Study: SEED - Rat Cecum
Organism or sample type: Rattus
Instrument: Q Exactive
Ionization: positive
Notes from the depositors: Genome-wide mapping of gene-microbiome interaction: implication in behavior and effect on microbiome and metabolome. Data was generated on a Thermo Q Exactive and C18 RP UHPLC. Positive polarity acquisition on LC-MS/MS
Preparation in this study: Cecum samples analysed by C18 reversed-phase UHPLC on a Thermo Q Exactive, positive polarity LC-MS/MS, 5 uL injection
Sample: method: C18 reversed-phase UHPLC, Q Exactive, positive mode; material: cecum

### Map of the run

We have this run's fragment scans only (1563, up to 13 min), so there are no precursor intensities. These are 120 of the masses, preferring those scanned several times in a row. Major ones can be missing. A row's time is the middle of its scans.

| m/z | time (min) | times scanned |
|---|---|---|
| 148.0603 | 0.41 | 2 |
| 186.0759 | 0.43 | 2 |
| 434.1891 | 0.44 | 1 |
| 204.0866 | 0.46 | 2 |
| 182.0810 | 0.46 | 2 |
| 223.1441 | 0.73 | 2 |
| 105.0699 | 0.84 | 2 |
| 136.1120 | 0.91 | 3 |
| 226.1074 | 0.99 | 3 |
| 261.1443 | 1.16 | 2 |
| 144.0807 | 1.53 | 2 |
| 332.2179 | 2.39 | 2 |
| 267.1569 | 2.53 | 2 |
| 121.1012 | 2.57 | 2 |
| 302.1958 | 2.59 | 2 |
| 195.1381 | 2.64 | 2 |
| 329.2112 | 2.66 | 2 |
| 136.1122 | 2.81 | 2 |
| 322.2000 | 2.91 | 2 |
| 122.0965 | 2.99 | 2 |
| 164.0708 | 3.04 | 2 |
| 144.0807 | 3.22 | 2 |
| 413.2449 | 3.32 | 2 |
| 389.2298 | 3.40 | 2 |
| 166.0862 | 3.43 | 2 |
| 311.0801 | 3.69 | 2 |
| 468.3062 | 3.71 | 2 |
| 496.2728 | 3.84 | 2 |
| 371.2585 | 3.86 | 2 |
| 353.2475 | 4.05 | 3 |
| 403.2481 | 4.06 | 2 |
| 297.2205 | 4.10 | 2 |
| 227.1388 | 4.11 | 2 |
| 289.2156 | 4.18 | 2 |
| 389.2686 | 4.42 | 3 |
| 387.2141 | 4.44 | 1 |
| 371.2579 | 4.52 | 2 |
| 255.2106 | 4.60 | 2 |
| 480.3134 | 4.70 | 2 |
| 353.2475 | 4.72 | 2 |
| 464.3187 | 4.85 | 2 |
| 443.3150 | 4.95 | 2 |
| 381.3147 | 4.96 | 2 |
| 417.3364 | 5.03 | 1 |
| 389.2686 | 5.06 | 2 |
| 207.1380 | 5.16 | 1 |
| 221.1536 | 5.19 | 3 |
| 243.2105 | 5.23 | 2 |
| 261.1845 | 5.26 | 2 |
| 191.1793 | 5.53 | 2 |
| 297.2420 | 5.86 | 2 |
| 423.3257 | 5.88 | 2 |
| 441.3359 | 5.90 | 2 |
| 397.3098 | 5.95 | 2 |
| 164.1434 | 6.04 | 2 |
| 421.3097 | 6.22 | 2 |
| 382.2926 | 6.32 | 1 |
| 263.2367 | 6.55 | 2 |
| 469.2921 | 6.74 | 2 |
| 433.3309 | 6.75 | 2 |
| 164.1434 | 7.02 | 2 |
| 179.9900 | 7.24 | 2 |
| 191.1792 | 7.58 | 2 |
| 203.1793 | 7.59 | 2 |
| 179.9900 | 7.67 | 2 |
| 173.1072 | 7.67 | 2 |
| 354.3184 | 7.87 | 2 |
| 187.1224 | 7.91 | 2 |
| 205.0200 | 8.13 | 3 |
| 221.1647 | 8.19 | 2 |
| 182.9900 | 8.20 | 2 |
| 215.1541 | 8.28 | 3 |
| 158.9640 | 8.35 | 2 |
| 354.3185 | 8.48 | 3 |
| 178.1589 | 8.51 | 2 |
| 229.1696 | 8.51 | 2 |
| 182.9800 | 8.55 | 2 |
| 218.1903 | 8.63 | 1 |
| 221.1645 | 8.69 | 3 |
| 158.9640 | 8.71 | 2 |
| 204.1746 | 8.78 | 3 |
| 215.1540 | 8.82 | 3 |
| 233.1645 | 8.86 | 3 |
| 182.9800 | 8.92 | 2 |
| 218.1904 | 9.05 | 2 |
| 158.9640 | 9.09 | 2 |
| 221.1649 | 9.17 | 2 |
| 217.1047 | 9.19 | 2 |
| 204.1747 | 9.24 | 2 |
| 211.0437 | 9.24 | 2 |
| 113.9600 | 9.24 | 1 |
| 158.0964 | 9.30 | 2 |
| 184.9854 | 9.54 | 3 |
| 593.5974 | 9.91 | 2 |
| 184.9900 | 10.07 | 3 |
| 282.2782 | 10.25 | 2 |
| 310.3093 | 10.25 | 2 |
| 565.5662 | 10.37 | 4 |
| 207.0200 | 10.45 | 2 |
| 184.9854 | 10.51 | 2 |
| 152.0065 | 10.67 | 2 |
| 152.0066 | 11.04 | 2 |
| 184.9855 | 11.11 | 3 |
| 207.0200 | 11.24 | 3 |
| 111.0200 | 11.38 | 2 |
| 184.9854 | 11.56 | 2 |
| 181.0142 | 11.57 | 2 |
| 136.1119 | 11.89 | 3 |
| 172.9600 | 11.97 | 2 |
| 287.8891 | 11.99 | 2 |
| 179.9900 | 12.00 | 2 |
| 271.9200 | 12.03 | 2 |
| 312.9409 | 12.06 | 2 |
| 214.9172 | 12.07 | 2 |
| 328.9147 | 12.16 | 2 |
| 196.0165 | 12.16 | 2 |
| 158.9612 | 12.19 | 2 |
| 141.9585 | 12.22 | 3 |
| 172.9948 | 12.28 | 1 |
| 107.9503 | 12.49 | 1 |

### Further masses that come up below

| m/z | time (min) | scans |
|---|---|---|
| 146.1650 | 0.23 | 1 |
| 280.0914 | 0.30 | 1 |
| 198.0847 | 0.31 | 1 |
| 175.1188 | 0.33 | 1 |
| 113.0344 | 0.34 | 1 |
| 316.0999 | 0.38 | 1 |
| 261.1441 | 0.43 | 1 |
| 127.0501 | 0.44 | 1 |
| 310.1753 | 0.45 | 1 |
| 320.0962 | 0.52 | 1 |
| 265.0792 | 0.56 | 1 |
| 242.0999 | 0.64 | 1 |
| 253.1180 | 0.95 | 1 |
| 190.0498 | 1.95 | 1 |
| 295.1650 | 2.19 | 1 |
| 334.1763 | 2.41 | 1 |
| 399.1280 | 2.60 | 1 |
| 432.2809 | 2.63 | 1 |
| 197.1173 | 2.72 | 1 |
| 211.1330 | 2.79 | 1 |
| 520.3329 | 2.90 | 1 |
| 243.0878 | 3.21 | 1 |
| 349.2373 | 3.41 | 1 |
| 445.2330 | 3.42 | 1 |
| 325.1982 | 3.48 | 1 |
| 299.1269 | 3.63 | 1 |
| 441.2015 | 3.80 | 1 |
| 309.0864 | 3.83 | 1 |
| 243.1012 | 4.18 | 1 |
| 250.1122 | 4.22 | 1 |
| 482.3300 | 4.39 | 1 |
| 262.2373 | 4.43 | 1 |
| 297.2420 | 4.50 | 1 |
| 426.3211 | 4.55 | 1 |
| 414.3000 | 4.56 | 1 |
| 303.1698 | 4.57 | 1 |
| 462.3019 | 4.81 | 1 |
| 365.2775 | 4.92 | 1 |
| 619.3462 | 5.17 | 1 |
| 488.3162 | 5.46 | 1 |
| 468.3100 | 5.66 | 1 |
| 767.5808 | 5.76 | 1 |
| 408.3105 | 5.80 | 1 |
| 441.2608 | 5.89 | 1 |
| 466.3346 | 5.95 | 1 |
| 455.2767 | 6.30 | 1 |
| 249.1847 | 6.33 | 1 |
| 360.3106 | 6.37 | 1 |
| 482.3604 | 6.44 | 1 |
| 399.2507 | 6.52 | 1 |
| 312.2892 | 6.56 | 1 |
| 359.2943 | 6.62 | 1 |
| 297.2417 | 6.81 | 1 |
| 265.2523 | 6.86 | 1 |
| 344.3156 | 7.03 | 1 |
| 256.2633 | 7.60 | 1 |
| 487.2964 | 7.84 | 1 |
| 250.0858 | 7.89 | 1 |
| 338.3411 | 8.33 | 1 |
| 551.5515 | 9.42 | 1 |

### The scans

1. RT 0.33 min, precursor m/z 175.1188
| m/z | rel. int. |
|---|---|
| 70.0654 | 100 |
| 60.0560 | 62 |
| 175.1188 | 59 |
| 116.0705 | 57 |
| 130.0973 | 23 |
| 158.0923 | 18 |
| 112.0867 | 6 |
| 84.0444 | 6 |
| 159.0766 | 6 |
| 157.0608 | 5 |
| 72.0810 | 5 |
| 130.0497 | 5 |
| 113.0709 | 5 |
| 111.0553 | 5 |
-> Arginine, C6H14N4O2, [M+H]+, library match (level 2). SMILES N=C(N)NCCCC(N)C(=O)O.
Peak formulas, by exact mass:
175.1188 = C6H15N4O2+ (precursor)
158.0923 = C6H12N3O2+ (loss of NH3)
130.0973 = C5H12N3O+ (loss of CH3NO)
116.0705 = C5H10NO2+ (loss of CH5N3)
113.0709 = C5H9N2O+ (loss of CH6N2O)
112.0867 = C5H10N3+ (loss of CH5NO2)
72.0810 = C4H10N+
70.0654 = C4H8N+

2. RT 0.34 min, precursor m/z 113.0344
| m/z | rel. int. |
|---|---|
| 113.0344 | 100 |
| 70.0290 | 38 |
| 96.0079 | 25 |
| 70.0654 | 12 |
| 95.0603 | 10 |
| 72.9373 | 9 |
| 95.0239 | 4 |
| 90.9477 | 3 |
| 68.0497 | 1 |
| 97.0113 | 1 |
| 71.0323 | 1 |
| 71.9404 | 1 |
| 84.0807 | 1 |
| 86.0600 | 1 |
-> Likely Uracil, O=c1cc[nH]c(=O)[nH]1 (C4H4N2O2, [M+H]+).
Possible structures for C4H4N2O2 [M+H]+ (probability):
0.79 Uracil, O=c1cc[nH]c(=O)[nH]1
0.21 other
Peak formulas, by exact mass:
113.0344 = C4H5N2O2+ (precursor)
96.0079 = C4H2NO2+ (loss of NH3)
95.0239 = C4H3N2O+ (loss of H2O)
70.0290 = C3H4NO+ (loss of HNCO)

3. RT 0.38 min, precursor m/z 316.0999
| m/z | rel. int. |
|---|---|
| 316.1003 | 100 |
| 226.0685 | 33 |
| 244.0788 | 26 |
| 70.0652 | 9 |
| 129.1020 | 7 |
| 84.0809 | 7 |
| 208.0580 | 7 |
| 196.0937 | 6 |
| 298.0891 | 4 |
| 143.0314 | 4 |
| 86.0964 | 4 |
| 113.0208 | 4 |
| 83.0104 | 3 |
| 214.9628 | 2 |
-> Formula C11H19NO8, ion [M+Na]+. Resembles N-Acetylmuramic Acid (CC(=O)NC1C(O)OC(CO)C(O)C1OC(C)C(=O)O) but not peak for peak; possibly an isomer.
Peak formulas, by exact mass:
316.1003 = C11H19NNaO8+ (precursor)
298.0891 = C11H17NNaO7+ (loss of H2O)
244.0788 = C8H15NNaO6+ (loss of C3H4O2)
226.0685 = C8H13NNaO5+ (loss of C3H6O3)
208.0580 = C8H11NNaO4+
143.0314 = C4H8NaO4+
113.0208 = C3H6NaO3+
83.0104 = C2H4NaO2+

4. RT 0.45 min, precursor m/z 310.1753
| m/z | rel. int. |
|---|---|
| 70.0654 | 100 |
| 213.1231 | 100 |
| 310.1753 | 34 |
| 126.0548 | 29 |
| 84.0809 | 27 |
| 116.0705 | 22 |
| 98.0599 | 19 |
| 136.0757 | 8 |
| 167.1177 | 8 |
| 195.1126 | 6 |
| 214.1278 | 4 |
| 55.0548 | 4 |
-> [M+H]+ of C15H23N3O4; probably Pro-Pro-Pro, O=C(O)C1CCCN1C(=O)C1CCCN1C(=O)C1CCCN1 or a near isomer.
Peak formulas, by exact mass:
310.1753 = C15H24N3O4+ (precursor)
213.1231 = C10H17N2O3+ (loss of C5H7NO)
195.1126 = C10H15N2O2+
167.1177 = C9H15N2O+
136.0757 = C8H10NO+
126.0548 = C6H8NO2+
116.0705 = C5H10NO2+
98.0599 = C5H8NO+
84.0809 = C5H10N+
70.0654 = C4H8N+

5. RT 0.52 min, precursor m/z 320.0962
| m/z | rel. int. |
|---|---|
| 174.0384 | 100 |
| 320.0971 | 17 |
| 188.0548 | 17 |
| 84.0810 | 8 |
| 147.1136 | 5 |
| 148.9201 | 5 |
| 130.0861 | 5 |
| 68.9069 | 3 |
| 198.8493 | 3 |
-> [M+Na]+ of C11H15N5O5; a weak lead is 2-O-Methylguanosine, COC1C(O)C(CO)OC1n1cnc2c(=O)[nH]c(N)nc21 or something close to it.
Possible structures for C11H15N5O5 [M+Na]+ (probability):
0.24 2-O-Methylguanosine, COC1C(O)C(CO)OC1n1cnc2c(=O)[nH]c(N)nc21
0.11 CC1(O)C(O)C(CO)OC1n1cnc2c(=O)[nH]c(N)nc21
0.08 3'-O-Methylguanosine, COC1C(CO)OC(n2cnc3c(=O)nc(N)[nH]c32)C1O
0.57 other
Peak formulas, by exact mass:
320.0971 = C11H15N5NaO5+ (precursor)
174.0384 = C5H5N5NaO+
130.0861 = C6H12NO2+
84.0810 = C5H10N+

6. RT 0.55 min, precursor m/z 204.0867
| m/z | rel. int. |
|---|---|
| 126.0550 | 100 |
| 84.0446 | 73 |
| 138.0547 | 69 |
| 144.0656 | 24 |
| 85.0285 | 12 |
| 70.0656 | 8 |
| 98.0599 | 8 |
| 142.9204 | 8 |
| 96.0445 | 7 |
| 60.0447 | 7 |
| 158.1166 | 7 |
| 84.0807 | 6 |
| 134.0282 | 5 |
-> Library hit: N-acetylglucosamine; C8H15NO6; [M+H-H2O]+; C1(O)C(CO)OC(O)C(NC(C)=O)C1O.
Peak formulas, by exact mass:
144.0656 = C6H10NO3+ (loss of C2H4O2)
138.0547 = C7H8NO2+
126.0550 = C6H8NO2+ (loss of C2H6O3)
98.0599 = C5H8NO+
96.0445 = C5H6NO+
84.0807 = C5H10N+
84.0446 = C4H6NO+
60.0447 = C2H6NO+

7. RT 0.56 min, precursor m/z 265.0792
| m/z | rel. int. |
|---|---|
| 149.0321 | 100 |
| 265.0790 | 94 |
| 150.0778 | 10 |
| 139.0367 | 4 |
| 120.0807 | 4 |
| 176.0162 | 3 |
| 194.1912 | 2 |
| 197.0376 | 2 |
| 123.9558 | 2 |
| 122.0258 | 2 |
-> Likely Thymidine, Cc1cn(C2CC(O)C(CO)O2)c(=O)[nH]c1=O (C10H14N2O5, [M+Na]+).
Possible structures for C10H14N2O5 [M+Na]+ (probability):
0.80 Thymidine, Cc1cn(C2CC(O)C(CO)O2)c(=O)[nH]c1=O
0.20 other
Peak formulas, by exact mass:
265.0790 = C10H14N2NaO5+ (precursor)
150.0778 = C8H10N2O+•
149.0321 = C5H6N2NaO2+
139.0367 = C5H8NaO3+

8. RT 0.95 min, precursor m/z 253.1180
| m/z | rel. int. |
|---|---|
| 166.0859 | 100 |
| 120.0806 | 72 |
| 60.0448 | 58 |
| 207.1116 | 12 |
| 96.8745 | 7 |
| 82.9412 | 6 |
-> [M+H]+ of C12H16N2O4: Ser-phe, NC(CO)C(=O)NC(Cc1ccccc1)C(=O)O, or an isomer much like it.
Peak formulas, by exact mass:
166.0859 = C9H12NO2+ (loss of C3H5NO2)
120.0806 = C8H10N+
60.0448 = C2H6NO+

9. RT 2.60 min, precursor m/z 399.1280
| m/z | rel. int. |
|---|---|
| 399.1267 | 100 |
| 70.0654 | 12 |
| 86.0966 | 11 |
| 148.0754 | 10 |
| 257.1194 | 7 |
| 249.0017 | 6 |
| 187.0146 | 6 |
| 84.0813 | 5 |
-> Tentatively Riboflavin, Cc1cc2nc3c(=O)[nH]c(=O)nc-3n(CC(O)C(O)C(O)CO)c2cc1C (C17H20N4O6, [M+Na]+). A better scan would help confirm this.
Possible structures for C17H20N4O6 [M+Na]+ (probability):
0.68 Riboflavin, Cc1cc2nc3c(=O)[nH]c(=O)nc-3n(CC(O)C(O)C(O)CO)c2cc1C
0.32 other
Peak formulas, by exact mass:
399.1267 = C17H20N4NaO6+ (precursor)
148.0754 = C9H10NO+
86.0966 = C5H12N+
84.0813 = C5H10N+
70.0654 = C4H8N+

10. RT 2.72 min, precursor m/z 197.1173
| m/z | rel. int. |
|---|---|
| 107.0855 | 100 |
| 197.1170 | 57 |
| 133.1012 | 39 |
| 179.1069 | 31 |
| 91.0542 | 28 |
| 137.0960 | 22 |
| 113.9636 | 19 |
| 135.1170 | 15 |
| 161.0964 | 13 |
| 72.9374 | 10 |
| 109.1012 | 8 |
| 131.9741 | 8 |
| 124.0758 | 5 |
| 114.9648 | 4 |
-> Formula C11H16O3, ion [M+H]+. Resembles Loliolide (CC1(C)CC(O)CC2(C)OC(=O)C=C12) but not peak for peak; possibly an isomer.
Peak formulas, by exact mass:
197.1170 = C11H17O3+ (precursor)
179.1069 = C11H15O2+ (loss of H2O)
161.0964 = C11H13O+ (loss of 2 H2O)
137.0960 = C9H13O+ (loss of C2H4O2)
135.1170 = C10H15+ (loss of CH2O3)
133.1012 = C10H13+ (loss of CH2O2 + H2O)
109.1012 = C8H13+ (loss of C3H4O3)
107.0855 = C8H11+ (loss of C3H6O3)
91.0542 = C7H7+

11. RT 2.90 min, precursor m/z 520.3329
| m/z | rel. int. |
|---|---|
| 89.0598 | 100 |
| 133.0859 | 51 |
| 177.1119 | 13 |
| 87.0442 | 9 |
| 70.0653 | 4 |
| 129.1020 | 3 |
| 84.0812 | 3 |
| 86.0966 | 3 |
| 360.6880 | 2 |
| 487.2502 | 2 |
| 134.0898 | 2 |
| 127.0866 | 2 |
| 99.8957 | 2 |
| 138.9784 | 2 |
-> Formula C22H46O12, ion [M+NH4]+. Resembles undecaethylene glycol (OCCOCCOCCOCCOCCOCCOCCOCCOCCOCCOCCO) but not peak for peak; possibly an isomer.
Peak formulas, by exact mass:
177.1119 = C8H17O4+
133.0859 = C6H13O3+
89.0598 = C4H9O2+
87.0442 = C4H7O2+

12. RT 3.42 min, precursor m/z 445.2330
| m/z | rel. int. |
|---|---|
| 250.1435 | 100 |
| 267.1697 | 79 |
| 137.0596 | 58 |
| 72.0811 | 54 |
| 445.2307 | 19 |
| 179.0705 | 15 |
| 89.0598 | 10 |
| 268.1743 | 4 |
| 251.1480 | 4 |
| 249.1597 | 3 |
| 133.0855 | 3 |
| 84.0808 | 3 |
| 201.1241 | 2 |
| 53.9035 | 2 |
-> Tentatively JBIR-94, COc1cc(CCC(=O)NCCCCNC(=O)CCc2ccc(O)c(OC)c2)ccc1O (C24H32N2O6, [M+H]+).
Possible structures for C24H32N2O6 [M+H]+ (probability):
0.70 JBIR-94, COc1cc(CCC(=O)NCCCCNC(=O)CCc2ccc(O)c(OC)c2)ccc1O
0.30 other
Peak formulas, by exact mass:
445.2307 = C24H33N2O6+ (precursor)
267.1697 = C14H23N2O3+
250.1435 = C14H20NO3+
179.0705 = C10H11O3+
137.0596 = C8H9O2+
72.0811 = C4H10N+

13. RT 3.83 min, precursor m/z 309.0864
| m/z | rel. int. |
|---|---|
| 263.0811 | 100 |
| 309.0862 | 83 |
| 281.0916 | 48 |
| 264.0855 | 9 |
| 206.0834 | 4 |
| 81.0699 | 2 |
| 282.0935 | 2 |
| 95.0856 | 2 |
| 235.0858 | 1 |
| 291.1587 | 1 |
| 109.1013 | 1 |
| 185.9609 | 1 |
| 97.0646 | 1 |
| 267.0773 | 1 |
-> Likely Flazin, O=C(O)c1cc2c([nH]c3ccccc32)c(-c2ccc(CO)o2)n1 (C17H12N2O4, [M+H]+).
Possible structures for C17H12N2O4 [M+H]+ (probability):
0.75 Flazin, O=C(O)c1cc2c([nH]c3ccccc32)c(-c2ccc(CO)o2)n1
0.25 other
Peak formulas, by exact mass:
309.0862 = C17H13N2O4+ (precursor)
281.0916 = C16H13N2O3+ (loss of CO)
263.0811 = C16H11N2O2+ (loss of CH2O2)

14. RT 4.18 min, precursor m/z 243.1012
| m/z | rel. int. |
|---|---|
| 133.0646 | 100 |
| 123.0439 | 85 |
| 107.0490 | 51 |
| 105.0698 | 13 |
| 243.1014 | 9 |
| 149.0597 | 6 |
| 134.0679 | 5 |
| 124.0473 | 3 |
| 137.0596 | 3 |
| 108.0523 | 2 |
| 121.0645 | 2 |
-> [M+H]+, C15H14O3, Oc1ccc(C2COc3cc(O)ccc3C2)cc1, Equol [level 2].
Peak formulas, by exact mass:
243.1014 = C15H15O3+ (precursor)
149.0597 = C9H9O2+ (loss of C6H6O)
137.0596 = C8H9O2+
133.0646 = C9H9O+
123.0439 = C7H7O2+
121.0645 = C8H9O+
107.0490 = C7H7O+ hydroxybenzyl
105.0698 = C8H9+

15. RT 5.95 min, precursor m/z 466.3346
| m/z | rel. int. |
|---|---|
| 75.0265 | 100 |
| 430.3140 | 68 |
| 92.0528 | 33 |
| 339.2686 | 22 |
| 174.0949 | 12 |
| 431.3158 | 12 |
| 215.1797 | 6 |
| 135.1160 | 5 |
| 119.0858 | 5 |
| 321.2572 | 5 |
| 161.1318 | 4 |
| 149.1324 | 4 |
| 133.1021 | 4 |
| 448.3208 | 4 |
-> [M+H]+ of C27H47NO3S; a weak lead is CSCCNC(=O)CCC(C)C1CCC2C3CCC4CC(O)CCC4(C)C3CC(O)C12C or something close to it.
Possible structures for C27H47NO3S [M+H]+ (probability):
0.40 CSCCNC(=O)CCC(C)C1CCC2C3CCC4CC(O)CCC4(C)C3CC(O)C12C
0.19 CSCCNC(=O)CCC(C)C1CCC2C3C(O)CC4CC(O)CCC4(C)C3CCC12C
0.41 other
Peak formulas, by exact mass:
430.3140 = C27H44NOS+ (loss of 2 H2O)
339.2686 = C24H35O+
321.2572 = C24H33+
215.1797 = C16H23+
174.0949 = C8H16NOS+
161.1318 = C12H17+
149.1324 = C11H17+
135.1160 = C10H15+
133.1021 = C10H13+
119.0858 = C9H11+
92.0528 = C3H10NS+
75.0265 = C3H7S+

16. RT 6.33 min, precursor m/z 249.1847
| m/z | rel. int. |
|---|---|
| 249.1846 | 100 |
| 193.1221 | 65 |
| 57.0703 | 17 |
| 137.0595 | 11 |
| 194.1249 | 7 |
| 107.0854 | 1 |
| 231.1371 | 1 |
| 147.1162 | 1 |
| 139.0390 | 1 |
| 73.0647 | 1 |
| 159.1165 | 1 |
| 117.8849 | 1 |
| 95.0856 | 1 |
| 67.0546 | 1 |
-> Likely 3',5'-Bis(tert-butyl)-4'-hydroxyacetophenone, CC(=O)c1cc(C(C)(C)C)c(O)c(C(C)(C)C)c1 (C16H24O2, [M+H]+).
Possible structures for C16H24O2 [M+H]+ (probability):
0.75 3',5'-Bis(tert-butyl)-4'-hydroxyacetophenone, CC(=O)c1cc(C(C)(C)C)c(O)c(C(C)(C)C)c1
0.03 1-(3,5-ditert-butyl-2-hydroxyphenyl)ethanone, CC(=O)c1cc(C(C)(C)C)cc(C(C)(C)C)c1O
0.03 7-tert-butyl-2,2,8-trimethyl-3,4-dihydrochromen-6-ol, Cc1c2c(cc(O)c1C(C)(C)C)CCC(C)(C)O2
0.19 other
Peak formulas, by exact mass:
249.1846 = C16H25O2+ (precursor)
193.1221 = C12H17O2+ (loss of C4H8)
137.0595 = C8H9O2+
57.0703 = C4H9+

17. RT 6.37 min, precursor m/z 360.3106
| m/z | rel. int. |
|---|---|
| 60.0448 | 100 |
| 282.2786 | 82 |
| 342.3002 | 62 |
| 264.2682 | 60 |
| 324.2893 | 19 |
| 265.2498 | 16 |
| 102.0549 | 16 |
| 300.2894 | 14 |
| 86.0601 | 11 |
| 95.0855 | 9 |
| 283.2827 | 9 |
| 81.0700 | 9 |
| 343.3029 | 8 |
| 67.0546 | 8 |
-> Cer 20:0;O3, C20H41NO4, [M+H]+ (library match).
Peak formulas, by exact mass:
342.3002 = C20H40NO3+ (loss of H2O)
324.2893 = C20H38NO2+ (loss of 2 H2O)
300.2894 = C18H38NO2+ (loss of C2H4O2)
282.2786 = C18H36NO+ (loss of C2H6O3)
264.2682 = C18H34N+
102.0549 = C4H8NO2+
95.0855 = C7H11+
86.0601 = C4H8NO+
81.0700 = C6H9+
67.0546 = C5H7+
60.0448 = C2H6NO+

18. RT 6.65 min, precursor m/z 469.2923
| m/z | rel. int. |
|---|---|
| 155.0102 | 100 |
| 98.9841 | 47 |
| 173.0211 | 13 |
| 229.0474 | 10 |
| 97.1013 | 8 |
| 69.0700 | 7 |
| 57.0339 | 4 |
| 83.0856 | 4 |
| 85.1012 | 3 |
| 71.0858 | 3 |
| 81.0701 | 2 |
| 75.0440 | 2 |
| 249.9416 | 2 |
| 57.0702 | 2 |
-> [M+H]+ of LPG O-16:1, C22H45O8P.
Peak formulas, by exact mass:
229.0474 = C6H14O7P+
173.0211 = C3H10O6P+
155.0102 = C3H8O5P+
98.9841 = H4O4P+
97.1013 = C7H13+
69.0700 = C5H9+

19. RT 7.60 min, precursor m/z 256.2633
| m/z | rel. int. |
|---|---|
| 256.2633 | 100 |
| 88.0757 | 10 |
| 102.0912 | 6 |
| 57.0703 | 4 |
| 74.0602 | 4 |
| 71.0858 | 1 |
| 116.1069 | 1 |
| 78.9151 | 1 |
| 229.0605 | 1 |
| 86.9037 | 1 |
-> C16H33NO, [M+H]+: Palmitamide or an isomer (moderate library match). C(C)CCCCCCCCCCCCCC(N)=O Lipid shorthand: FA 16:0 amide. Branching and double-bond position are not determined by this spectrum.
Peak formulas, by exact mass:
256.2633 = C16H34NO+ (precursor)
116.1069 = C6H14NO+
102.0912 = C5H12NO+
88.0757 = C4H10NO+
74.0602 = C3H8NO+
71.0858 = C5H11+
57.0703 = C4H9+

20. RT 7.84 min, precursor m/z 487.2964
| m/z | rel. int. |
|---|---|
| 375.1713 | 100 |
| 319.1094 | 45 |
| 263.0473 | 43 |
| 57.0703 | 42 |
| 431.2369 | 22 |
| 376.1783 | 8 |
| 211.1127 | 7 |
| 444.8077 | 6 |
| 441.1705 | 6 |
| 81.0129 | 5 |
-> Tentatively CC(C)(C)c1cc2c(c(C(C)(C)C)c1)OP(=O)(O)Oc1c(cc(C(C)(C)C)cc1C(C)(C)C)C2 (C29H43O4P, [M+H]+).
Possible structures for C29H43O4P [M+H]+ (probability):
0.52 CC(C)(C)c1cc2c(c(C(C)(C)C)c1)OP(=O)(O)Oc1c(cc(C(C)(C)C)cc1C(C)(C)C)C2
0.04 CC(C)(C)c1ccc2c(C(C)(C)C)c1Cc1c(C(C)(C)C)ccc(c1C(C)(C)C)OP(=O)(O)O2
0.04 COP1(=O)Oc2c(cc(C(C)(C)C)cc2C(C)(C)C)-c2cc(C(C)(C)C)cc(C(C)(C)C)c2O1
0.04 CC(C)(C)c1cc2c(c(C(C)(C)C)c1)Cc1c(cc(C(C)(C)C)cc1C(C)(C)C)OP(=O)(O)O2
0.36 other
Peak formulas, by exact mass:
375.1713 = C21H28O4P+
319.1094 = C17H20O4P+
263.0473 = C13H12O4P+
211.1127 = C15H15O+
57.0703 = C4H9+

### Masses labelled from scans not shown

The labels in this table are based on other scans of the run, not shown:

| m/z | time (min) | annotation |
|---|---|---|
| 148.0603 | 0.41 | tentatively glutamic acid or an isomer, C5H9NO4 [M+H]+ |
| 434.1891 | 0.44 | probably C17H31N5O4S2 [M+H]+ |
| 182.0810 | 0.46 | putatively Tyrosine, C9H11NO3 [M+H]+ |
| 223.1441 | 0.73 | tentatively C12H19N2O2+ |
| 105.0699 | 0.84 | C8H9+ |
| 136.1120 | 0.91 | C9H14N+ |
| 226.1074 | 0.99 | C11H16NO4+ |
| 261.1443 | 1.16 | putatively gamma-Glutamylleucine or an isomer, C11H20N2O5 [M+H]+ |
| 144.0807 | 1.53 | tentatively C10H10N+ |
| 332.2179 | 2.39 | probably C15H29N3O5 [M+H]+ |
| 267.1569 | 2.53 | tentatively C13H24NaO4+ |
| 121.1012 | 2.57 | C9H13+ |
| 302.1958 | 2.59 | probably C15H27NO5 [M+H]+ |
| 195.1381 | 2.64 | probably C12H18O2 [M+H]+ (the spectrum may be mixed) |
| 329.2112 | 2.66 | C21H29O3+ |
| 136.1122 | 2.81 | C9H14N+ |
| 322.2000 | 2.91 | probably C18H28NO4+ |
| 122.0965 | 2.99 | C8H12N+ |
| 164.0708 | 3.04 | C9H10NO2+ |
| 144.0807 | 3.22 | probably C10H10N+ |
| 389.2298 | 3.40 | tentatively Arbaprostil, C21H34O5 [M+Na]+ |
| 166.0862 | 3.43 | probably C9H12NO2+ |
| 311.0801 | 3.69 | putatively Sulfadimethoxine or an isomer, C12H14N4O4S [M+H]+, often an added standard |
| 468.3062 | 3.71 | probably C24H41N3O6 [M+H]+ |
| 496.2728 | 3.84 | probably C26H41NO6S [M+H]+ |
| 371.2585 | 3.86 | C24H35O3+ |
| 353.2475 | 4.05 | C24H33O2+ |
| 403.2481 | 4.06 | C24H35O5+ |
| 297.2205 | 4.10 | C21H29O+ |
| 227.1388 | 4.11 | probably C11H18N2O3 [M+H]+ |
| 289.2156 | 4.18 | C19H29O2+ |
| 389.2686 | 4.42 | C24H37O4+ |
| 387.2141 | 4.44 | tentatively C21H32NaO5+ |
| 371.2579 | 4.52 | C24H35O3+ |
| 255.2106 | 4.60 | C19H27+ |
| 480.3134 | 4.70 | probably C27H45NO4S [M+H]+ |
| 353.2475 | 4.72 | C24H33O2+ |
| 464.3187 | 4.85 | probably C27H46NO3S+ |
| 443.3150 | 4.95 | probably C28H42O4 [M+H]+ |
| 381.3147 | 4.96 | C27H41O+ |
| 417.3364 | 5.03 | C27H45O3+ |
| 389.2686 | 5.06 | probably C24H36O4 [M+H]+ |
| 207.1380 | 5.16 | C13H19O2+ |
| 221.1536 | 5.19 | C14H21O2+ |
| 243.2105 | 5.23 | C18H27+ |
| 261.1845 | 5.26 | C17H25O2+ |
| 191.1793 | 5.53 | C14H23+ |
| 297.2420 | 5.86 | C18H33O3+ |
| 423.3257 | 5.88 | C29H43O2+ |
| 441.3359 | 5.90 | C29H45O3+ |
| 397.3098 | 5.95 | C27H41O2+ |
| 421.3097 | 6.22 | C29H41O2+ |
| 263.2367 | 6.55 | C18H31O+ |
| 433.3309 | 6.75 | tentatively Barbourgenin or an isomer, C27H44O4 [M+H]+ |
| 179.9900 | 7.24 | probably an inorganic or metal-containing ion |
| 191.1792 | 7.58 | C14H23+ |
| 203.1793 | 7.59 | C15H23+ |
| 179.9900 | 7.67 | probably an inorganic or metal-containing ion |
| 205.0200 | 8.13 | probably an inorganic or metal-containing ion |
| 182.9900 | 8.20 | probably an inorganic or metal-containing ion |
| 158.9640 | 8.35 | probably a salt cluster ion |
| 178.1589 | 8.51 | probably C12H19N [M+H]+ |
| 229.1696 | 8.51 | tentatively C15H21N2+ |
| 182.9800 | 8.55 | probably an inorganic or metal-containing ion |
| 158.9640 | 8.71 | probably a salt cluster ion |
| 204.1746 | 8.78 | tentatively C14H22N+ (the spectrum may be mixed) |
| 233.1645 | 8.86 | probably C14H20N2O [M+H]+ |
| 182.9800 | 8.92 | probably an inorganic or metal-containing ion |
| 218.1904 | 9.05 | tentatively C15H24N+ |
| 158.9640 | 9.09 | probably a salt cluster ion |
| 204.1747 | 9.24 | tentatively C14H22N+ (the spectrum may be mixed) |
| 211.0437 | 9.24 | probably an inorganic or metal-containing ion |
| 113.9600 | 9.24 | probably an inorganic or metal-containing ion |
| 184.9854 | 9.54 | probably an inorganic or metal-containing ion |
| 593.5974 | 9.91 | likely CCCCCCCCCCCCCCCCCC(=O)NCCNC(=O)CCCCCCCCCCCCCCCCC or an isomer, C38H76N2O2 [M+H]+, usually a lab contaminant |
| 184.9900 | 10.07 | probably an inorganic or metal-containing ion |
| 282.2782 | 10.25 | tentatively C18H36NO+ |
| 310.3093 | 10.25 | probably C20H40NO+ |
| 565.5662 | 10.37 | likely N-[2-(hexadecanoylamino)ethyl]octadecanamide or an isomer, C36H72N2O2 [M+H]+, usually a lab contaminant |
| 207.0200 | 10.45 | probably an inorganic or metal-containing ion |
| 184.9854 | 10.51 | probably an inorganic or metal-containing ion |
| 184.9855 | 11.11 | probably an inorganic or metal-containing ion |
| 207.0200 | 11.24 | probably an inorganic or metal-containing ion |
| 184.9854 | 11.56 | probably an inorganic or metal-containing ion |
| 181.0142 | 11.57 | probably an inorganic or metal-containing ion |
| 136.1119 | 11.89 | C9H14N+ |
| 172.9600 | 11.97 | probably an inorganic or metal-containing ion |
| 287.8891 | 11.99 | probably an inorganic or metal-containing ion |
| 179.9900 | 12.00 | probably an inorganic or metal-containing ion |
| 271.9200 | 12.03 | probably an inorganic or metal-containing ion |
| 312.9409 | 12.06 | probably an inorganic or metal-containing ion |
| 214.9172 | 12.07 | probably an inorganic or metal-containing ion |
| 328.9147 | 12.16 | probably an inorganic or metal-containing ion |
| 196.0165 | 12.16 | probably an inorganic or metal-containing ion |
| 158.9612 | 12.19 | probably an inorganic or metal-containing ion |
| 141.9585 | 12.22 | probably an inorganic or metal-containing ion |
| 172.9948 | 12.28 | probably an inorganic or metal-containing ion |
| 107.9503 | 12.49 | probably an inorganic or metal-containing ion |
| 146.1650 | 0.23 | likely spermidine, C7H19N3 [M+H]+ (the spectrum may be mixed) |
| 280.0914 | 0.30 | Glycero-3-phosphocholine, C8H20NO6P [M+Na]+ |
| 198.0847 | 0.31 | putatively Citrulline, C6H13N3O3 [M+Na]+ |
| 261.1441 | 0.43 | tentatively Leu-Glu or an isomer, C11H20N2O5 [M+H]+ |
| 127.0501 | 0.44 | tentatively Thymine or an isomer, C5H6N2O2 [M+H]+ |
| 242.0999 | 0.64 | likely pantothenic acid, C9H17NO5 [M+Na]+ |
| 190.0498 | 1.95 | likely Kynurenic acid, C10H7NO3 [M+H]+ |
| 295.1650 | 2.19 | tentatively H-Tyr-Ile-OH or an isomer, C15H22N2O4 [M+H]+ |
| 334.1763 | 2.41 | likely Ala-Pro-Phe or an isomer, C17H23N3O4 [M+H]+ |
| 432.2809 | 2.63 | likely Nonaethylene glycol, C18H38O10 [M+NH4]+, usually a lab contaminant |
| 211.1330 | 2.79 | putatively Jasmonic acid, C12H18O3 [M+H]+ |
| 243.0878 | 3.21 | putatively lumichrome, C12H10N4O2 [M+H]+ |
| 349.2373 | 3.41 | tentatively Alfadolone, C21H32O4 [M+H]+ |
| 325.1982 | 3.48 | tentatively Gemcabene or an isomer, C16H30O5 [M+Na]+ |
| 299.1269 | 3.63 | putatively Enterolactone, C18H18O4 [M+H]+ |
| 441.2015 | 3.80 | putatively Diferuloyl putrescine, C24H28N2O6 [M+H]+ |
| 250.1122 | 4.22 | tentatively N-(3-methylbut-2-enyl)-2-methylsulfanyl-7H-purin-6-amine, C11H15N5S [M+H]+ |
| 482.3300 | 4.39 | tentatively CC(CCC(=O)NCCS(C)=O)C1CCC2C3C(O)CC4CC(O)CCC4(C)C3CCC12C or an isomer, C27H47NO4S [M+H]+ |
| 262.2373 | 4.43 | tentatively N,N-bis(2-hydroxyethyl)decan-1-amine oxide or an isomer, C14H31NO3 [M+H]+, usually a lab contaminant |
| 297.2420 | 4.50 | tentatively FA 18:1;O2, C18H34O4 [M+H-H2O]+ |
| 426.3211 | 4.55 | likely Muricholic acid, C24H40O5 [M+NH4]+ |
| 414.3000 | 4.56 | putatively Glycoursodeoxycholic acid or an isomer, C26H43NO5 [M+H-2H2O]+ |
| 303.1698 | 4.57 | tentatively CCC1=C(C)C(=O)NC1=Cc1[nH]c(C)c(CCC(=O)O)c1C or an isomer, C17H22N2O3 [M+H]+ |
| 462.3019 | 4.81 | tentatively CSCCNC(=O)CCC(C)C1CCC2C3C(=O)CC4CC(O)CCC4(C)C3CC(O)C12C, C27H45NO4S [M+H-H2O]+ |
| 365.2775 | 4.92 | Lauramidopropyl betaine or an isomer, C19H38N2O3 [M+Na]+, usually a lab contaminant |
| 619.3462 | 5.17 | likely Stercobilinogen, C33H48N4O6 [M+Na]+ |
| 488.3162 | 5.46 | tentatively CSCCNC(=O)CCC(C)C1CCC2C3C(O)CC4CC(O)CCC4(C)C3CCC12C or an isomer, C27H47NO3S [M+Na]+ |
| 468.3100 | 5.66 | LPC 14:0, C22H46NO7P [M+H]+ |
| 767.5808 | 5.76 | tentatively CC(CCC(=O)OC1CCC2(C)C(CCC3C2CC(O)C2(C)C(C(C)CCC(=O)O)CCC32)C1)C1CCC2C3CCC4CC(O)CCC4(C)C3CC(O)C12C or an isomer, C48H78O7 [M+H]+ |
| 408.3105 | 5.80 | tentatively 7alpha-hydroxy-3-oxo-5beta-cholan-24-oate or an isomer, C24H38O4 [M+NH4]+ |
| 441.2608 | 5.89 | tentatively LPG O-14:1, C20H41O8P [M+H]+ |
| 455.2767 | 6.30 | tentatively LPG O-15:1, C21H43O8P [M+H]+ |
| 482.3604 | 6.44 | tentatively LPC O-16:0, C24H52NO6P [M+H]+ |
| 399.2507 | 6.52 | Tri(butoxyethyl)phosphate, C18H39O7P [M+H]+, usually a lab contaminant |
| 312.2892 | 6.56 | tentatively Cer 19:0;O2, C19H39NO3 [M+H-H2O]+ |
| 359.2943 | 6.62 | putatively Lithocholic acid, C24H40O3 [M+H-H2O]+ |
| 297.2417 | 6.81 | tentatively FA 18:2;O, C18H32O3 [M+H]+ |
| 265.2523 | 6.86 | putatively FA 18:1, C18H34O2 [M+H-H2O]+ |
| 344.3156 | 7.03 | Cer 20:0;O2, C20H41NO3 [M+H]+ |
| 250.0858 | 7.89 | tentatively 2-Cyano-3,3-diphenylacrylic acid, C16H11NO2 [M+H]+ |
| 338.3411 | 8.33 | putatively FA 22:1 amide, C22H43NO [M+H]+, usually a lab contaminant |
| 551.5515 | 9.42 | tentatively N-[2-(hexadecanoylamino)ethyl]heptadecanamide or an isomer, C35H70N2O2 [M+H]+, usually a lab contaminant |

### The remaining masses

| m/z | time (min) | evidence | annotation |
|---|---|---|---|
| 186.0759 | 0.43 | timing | probably [M+H-2H2O]+ of the molecule that gives 204.0866 (putatively N-acetylglucosamine) |
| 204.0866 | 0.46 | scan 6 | putatively N-acetylglucosamine, C8H15NO6 [M+H-H2O]+ |
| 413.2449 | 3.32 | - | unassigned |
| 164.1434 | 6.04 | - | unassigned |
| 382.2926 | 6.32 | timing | probably [M+Na]+ of the molecule that gives 360.3106 (putatively Cer 20:0;O3) |
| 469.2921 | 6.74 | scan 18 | LPG O-16:1, C22H45O8P [M+H]+ |
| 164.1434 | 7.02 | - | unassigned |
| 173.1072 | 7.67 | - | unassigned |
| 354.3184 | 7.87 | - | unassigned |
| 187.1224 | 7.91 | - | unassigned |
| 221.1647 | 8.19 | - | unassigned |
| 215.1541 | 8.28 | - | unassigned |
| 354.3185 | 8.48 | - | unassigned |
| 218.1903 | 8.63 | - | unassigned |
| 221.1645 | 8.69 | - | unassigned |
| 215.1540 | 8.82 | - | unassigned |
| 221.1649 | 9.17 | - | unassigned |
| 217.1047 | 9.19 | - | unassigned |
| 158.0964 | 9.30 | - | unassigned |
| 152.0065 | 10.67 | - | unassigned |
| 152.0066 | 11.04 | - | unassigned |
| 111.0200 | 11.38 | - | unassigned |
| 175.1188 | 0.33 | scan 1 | putatively Arginine, C6H14N4O2 [M+H]+ |
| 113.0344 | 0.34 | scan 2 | likely Uracil, C4H4N2O2 [M+H]+ |
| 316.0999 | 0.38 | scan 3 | tentatively N-Acetylmuramic Acid or an isomer, C11H19NO8 [M+Na]+ |
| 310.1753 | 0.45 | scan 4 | likely Pro-Pro-Pro or an isomer, C15H23N3O4 [M+H]+ |
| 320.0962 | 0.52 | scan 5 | tentatively 2-O-Methylguanosine or an isomer, C11H15N5O5 [M+Na]+ |
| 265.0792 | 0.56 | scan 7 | likely Thymidine, C10H14N2O5 [M+Na]+ |
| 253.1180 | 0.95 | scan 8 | Ser-phe or an isomer, C12H16N2O4 [M+H]+ |
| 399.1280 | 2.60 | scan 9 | tentatively Riboflavin, C17H20N4O6 [M+Na]+ |
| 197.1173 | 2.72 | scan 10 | tentatively Loliolide or an isomer, C11H16O3 [M+H]+ |
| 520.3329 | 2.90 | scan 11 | tentatively undecaethylene glycol or an isomer, C22H46O12 [M+NH4]+, usually a lab contaminant |
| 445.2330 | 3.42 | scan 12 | tentatively JBIR-94, C24H32N2O6 [M+H]+ |
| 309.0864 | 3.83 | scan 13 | likely Flazin, C17H12N2O4 [M+H]+ |
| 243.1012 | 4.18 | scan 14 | putatively Equol, C15H14O3 [M+H]+ |
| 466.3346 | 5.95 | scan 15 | tentatively CSCCNC(=O)CCC(C)C1CCC2C3CCC4CC(O)CCC4(C)C3CC(O)C12C or an isomer, C27H47NO3S [M+H]+ |
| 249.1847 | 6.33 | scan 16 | likely 3',5'-Bis(tert-butyl)-4'-hydroxyacetophenone, C16H24O2 [M+H]+, usually a lab contaminant |
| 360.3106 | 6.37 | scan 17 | putatively Cer 20:0;O3, C20H41NO4 [M+H]+ |
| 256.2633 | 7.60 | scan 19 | tentatively Palmitamide or an isomer, C16H33NO [M+H]+, usually a lab contaminant |
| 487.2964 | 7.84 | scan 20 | tentatively CC(C)(C)c1cc2c(c(C(C)(C)C)c1)OP(=O)(O)Oc1c(cc(C(C)(C)C)cc1C(C)(C)C)C2, C29H43O4P [M+H]+, usually a lab contaminant |

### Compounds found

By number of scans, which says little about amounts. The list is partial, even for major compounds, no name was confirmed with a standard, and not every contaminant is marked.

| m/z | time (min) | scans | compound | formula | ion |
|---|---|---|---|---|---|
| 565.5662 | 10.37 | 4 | likely N-[2-(hexadecanoylamino)ethyl]octadecanamide or an isomer, usually a lab contaminant | C36H72N2O2 | [M+H]+ |
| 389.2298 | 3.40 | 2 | tentatively Arbaprostil | C21H34O5 | [M+Na]+ |
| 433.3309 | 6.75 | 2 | tentatively Barbourgenin or an isomer | C27H44O4 | [M+H]+ |
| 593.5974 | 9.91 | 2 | likely CCCCCCCCCCCCCCCCCC(=O)NCCNC(=O)CCCCCCCCCCCCCCCCC or an isomer, usually a lab contaminant | C38H76N2O2 | [M+H]+ |
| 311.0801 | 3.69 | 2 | putatively Sulfadimethoxine or an isomer, often an added standard | C12H14N4O4S | [M+H]+ |
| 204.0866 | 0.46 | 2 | putatively N-acetylglucosamine | C8H15NO6 | [M+H-H2O]+ |
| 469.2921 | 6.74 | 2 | LPG O-16:1 | C22H45O8P | [M+H]+ |
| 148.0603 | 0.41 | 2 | tentatively glutamic acid or an isomer | C5H9NO4 | [M+H]+ |
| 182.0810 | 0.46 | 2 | putatively Tyrosine | C9H11NO3 | [M+H]+ |
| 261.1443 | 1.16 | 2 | putatively gamma-Glutamylleucine or an isomer | C11H20N2O5 | [M+H]+ |
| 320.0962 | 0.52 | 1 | tentatively 2-O-Methylguanosine or an isomer | C11H15N5O5 | [M+Na]+ |
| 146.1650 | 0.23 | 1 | likely spermidine (the spectrum may be mixed) | C7H19N3 | [M+H]+ |
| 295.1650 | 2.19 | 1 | tentatively H-Tyr-Ile-OH or an isomer | C15H22N2O4 | [M+H]+ |
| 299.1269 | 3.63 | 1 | putatively Enterolactone | C18H18O4 | [M+H]+ |
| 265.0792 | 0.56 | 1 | likely Thymidine | C10H14N2O5 | [M+Na]+ |
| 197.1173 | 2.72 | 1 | tentatively Loliolide or an isomer | C11H16O3 | [M+H]+ |
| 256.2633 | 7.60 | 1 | tentatively Palmitamide or an isomer, usually a lab contaminant | C16H33NO | [M+H]+ |
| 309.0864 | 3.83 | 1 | likely Flazin | C17H12N2O4 | [M+H]+ |
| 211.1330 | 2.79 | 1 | putatively Jasmonic acid | C12H18O3 | [M+H]+ |
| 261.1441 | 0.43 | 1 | tentatively Leu-Glu or an isomer | C11H20N2O5 | [M+H]+ |
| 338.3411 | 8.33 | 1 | putatively FA 22:1 amide, usually a lab contaminant | C22H43NO | [M+H]+ |
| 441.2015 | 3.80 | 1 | putatively Diferuloyl putrescine | C24H28N2O6 | [M+H]+ |
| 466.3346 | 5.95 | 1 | tentatively CSCCNC(=O)CCC(C)C1CCC2C3CCC4CC(O)CCC4(C)C3CC(O)C12C or an isomer | C27H47NO3S | [M+H]+ |
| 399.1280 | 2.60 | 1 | tentatively Riboflavin | C17H20N4O6 | [M+Na]+ |
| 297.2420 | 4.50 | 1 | tentatively FA 18:1;O2 | C18H34O4 | [M+H-H2O]+ |
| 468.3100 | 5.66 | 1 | LPC 14:0 | C22H46NO7P | [M+H]+ |
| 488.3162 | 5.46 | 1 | tentatively CSCCNC(=O)CCC(C)C1CCC2C3C(O)CC4CC(O)CCC4(C)C3CCC12C or an isomer | C27H47NO3S | [M+Na]+ |
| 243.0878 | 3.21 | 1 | putatively lumichrome | C12H10N4O2 | [M+H]+ |
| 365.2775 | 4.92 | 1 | Lauramidopropyl betaine or an isomer, usually a lab contaminant | C19H38N2O3 | [M+Na]+ |
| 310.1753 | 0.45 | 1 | likely Pro-Pro-Pro or an isomer | C15H23N3O4 | [M+H]+ |
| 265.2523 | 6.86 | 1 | putatively FA 18:1 | C18H34O2 | [M+H-H2O]+ |
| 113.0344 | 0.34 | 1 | likely Uracil | C4H4N2O2 | [M+H]+ |
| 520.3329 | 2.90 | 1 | tentatively undecaethylene glycol or an isomer, usually a lab contaminant | C22H46O12 | [M+NH4]+ |
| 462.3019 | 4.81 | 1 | tentatively CSCCNC(=O)CCC(C)C1CCC2C3C(=O)CC4CC(O)CCC4(C)C3CC(O)C12C | C27H45NO4S | [M+H-H2O]+ |
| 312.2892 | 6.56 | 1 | tentatively Cer 19:0;O2 | C19H39NO3 | [M+H-H2O]+ |
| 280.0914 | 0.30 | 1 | Glycero-3-phosphocholine | C8H20NO6P | [M+Na]+ |
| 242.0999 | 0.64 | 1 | likely pantothenic acid | C9H17NO5 | [M+Na]+ |
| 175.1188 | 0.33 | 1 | putatively Arginine | C6H14N4O2 | [M+H]+ |
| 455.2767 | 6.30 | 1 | tentatively LPG O-15:1 | C21H43O8P | [M+H]+ |
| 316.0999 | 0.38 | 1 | tentatively N-Acetylmuramic Acid or an isomer | C11H19NO8 | [M+Na]+ |
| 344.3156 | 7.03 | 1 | Cer 20:0;O2 | C20H41NO3 | [M+H]+ |
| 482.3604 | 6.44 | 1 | tentatively LPC O-16:0 | C24H52NO6P | [M+H]+ |
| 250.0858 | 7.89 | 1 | tentatively 2-Cyano-3,3-diphenylacrylic acid | C16H11NO2 | [M+H]+ |
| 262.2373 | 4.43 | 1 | tentatively N,N-bis(2-hydroxyethyl)decan-1-amine oxide or an isomer, usually a lab contaminant | C14H31NO3 | [M+H]+ |
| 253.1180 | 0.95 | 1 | Ser-phe or an isomer | C12H16N2O4 | [M+H]+ |
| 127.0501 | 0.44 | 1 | tentatively Thymine or an isomer | C5H6N2O2 | [M+H]+ |
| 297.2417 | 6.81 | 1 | tentatively FA 18:2;O | C18H32O3 | [M+H]+ |
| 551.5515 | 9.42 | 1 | tentatively N-[2-(hexadecanoylamino)ethyl]heptadecanamide or an isomer, usually a lab contaminant | C35H70N2O2 | [M+H]+ |
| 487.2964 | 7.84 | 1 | tentatively CC(C)(C)c1cc2c(c(C(C)(C)C)c1)OP(=O)(O)Oc1c(cc(C(C)(C)C)cc1C(C)(C)C)C2, usually a lab contaminant | C29H43O4P | [M+H]+ |
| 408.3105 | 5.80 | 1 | tentatively 7alpha-hydroxy-3-oxo-5beta-cholan-24-oate or an isomer | C24H38O4 | [M+NH4]+ |
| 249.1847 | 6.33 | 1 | likely 3',5'-Bis(tert-butyl)-4'-hydroxyacetophenone, usually a lab contaminant | C16H24O2 | [M+H]+ |
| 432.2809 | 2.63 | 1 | likely Nonaethylene glycol, usually a lab contaminant | C18H38O10 | [M+NH4]+ |
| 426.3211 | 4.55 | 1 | likely Muricholic acid | C24H40O5 | [M+NH4]+ |
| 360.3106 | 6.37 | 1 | putatively Cer 20:0;O3 | C20H41NO4 | [M+H]+ |
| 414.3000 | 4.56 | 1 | putatively Glycoursodeoxycholic acid or an isomer | C26H43NO5 | [M+H-2H2O]+ |
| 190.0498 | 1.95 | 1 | likely Kynurenic acid | C10H7NO3 | [M+H]+ |
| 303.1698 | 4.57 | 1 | tentatively CCC1=C(C)C(=O)NC1=Cc1[nH]c(C)c(CCC(=O)O)c1C or an isomer | C17H22N2O3 | [M+H]+ |
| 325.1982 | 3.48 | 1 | tentatively Gemcabene or an isomer | C16H30O5 | [M+Na]+ |
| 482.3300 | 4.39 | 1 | tentatively CC(CCC(=O)NCCS(C)=O)C1CCC2C3C(O)CC4CC(O)CCC4(C)C3CCC12C or an isomer | C27H47NO4S | [M+H]+ |
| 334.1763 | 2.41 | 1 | likely Ala-Pro-Phe or an isomer | C17H23N3O4 | [M+H]+ |
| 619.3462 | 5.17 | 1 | likely Stercobilinogen | C33H48N4O6 | [M+Na]+ |
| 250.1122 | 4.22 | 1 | tentatively N-(3-methylbut-2-enyl)-2-methylsulfanyl-7H-purin-6-amine | C11H15N5S | [M+H]+ |
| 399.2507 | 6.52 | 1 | Tri(butoxyethyl)phosphate, usually a lab contaminant | C18H39O7P | [M+H]+ |
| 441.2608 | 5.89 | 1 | tentatively LPG O-14:1 | C20H41O8P | [M+H]+ |
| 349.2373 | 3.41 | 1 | tentatively Alfadolone | C21H32O4 | [M+H]+ |
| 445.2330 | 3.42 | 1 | tentatively JBIR-94 | C24H32N2O6 | [M+H]+ |
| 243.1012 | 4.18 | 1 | putatively Equol | C15H14O3 | [M+H]+ |
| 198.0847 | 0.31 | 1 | putatively Citrulline | C6H13N3O3 | [M+Na]+ |
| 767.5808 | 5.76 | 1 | tentatively CC(CCC(=O)OC1CCC2(C)C(CCC3C2CC(O)C2(C)C(C(C)CCC(=O)O)CCC32)C1)C1CCC2C3CCC4CC(O)CCC4(C)C3CC(O)C12C or an isomer | C48H78O7 | [M+H]+ |
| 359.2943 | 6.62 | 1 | putatively Lithocholic acid | C24H40O3 | [M+H-H2O]+ |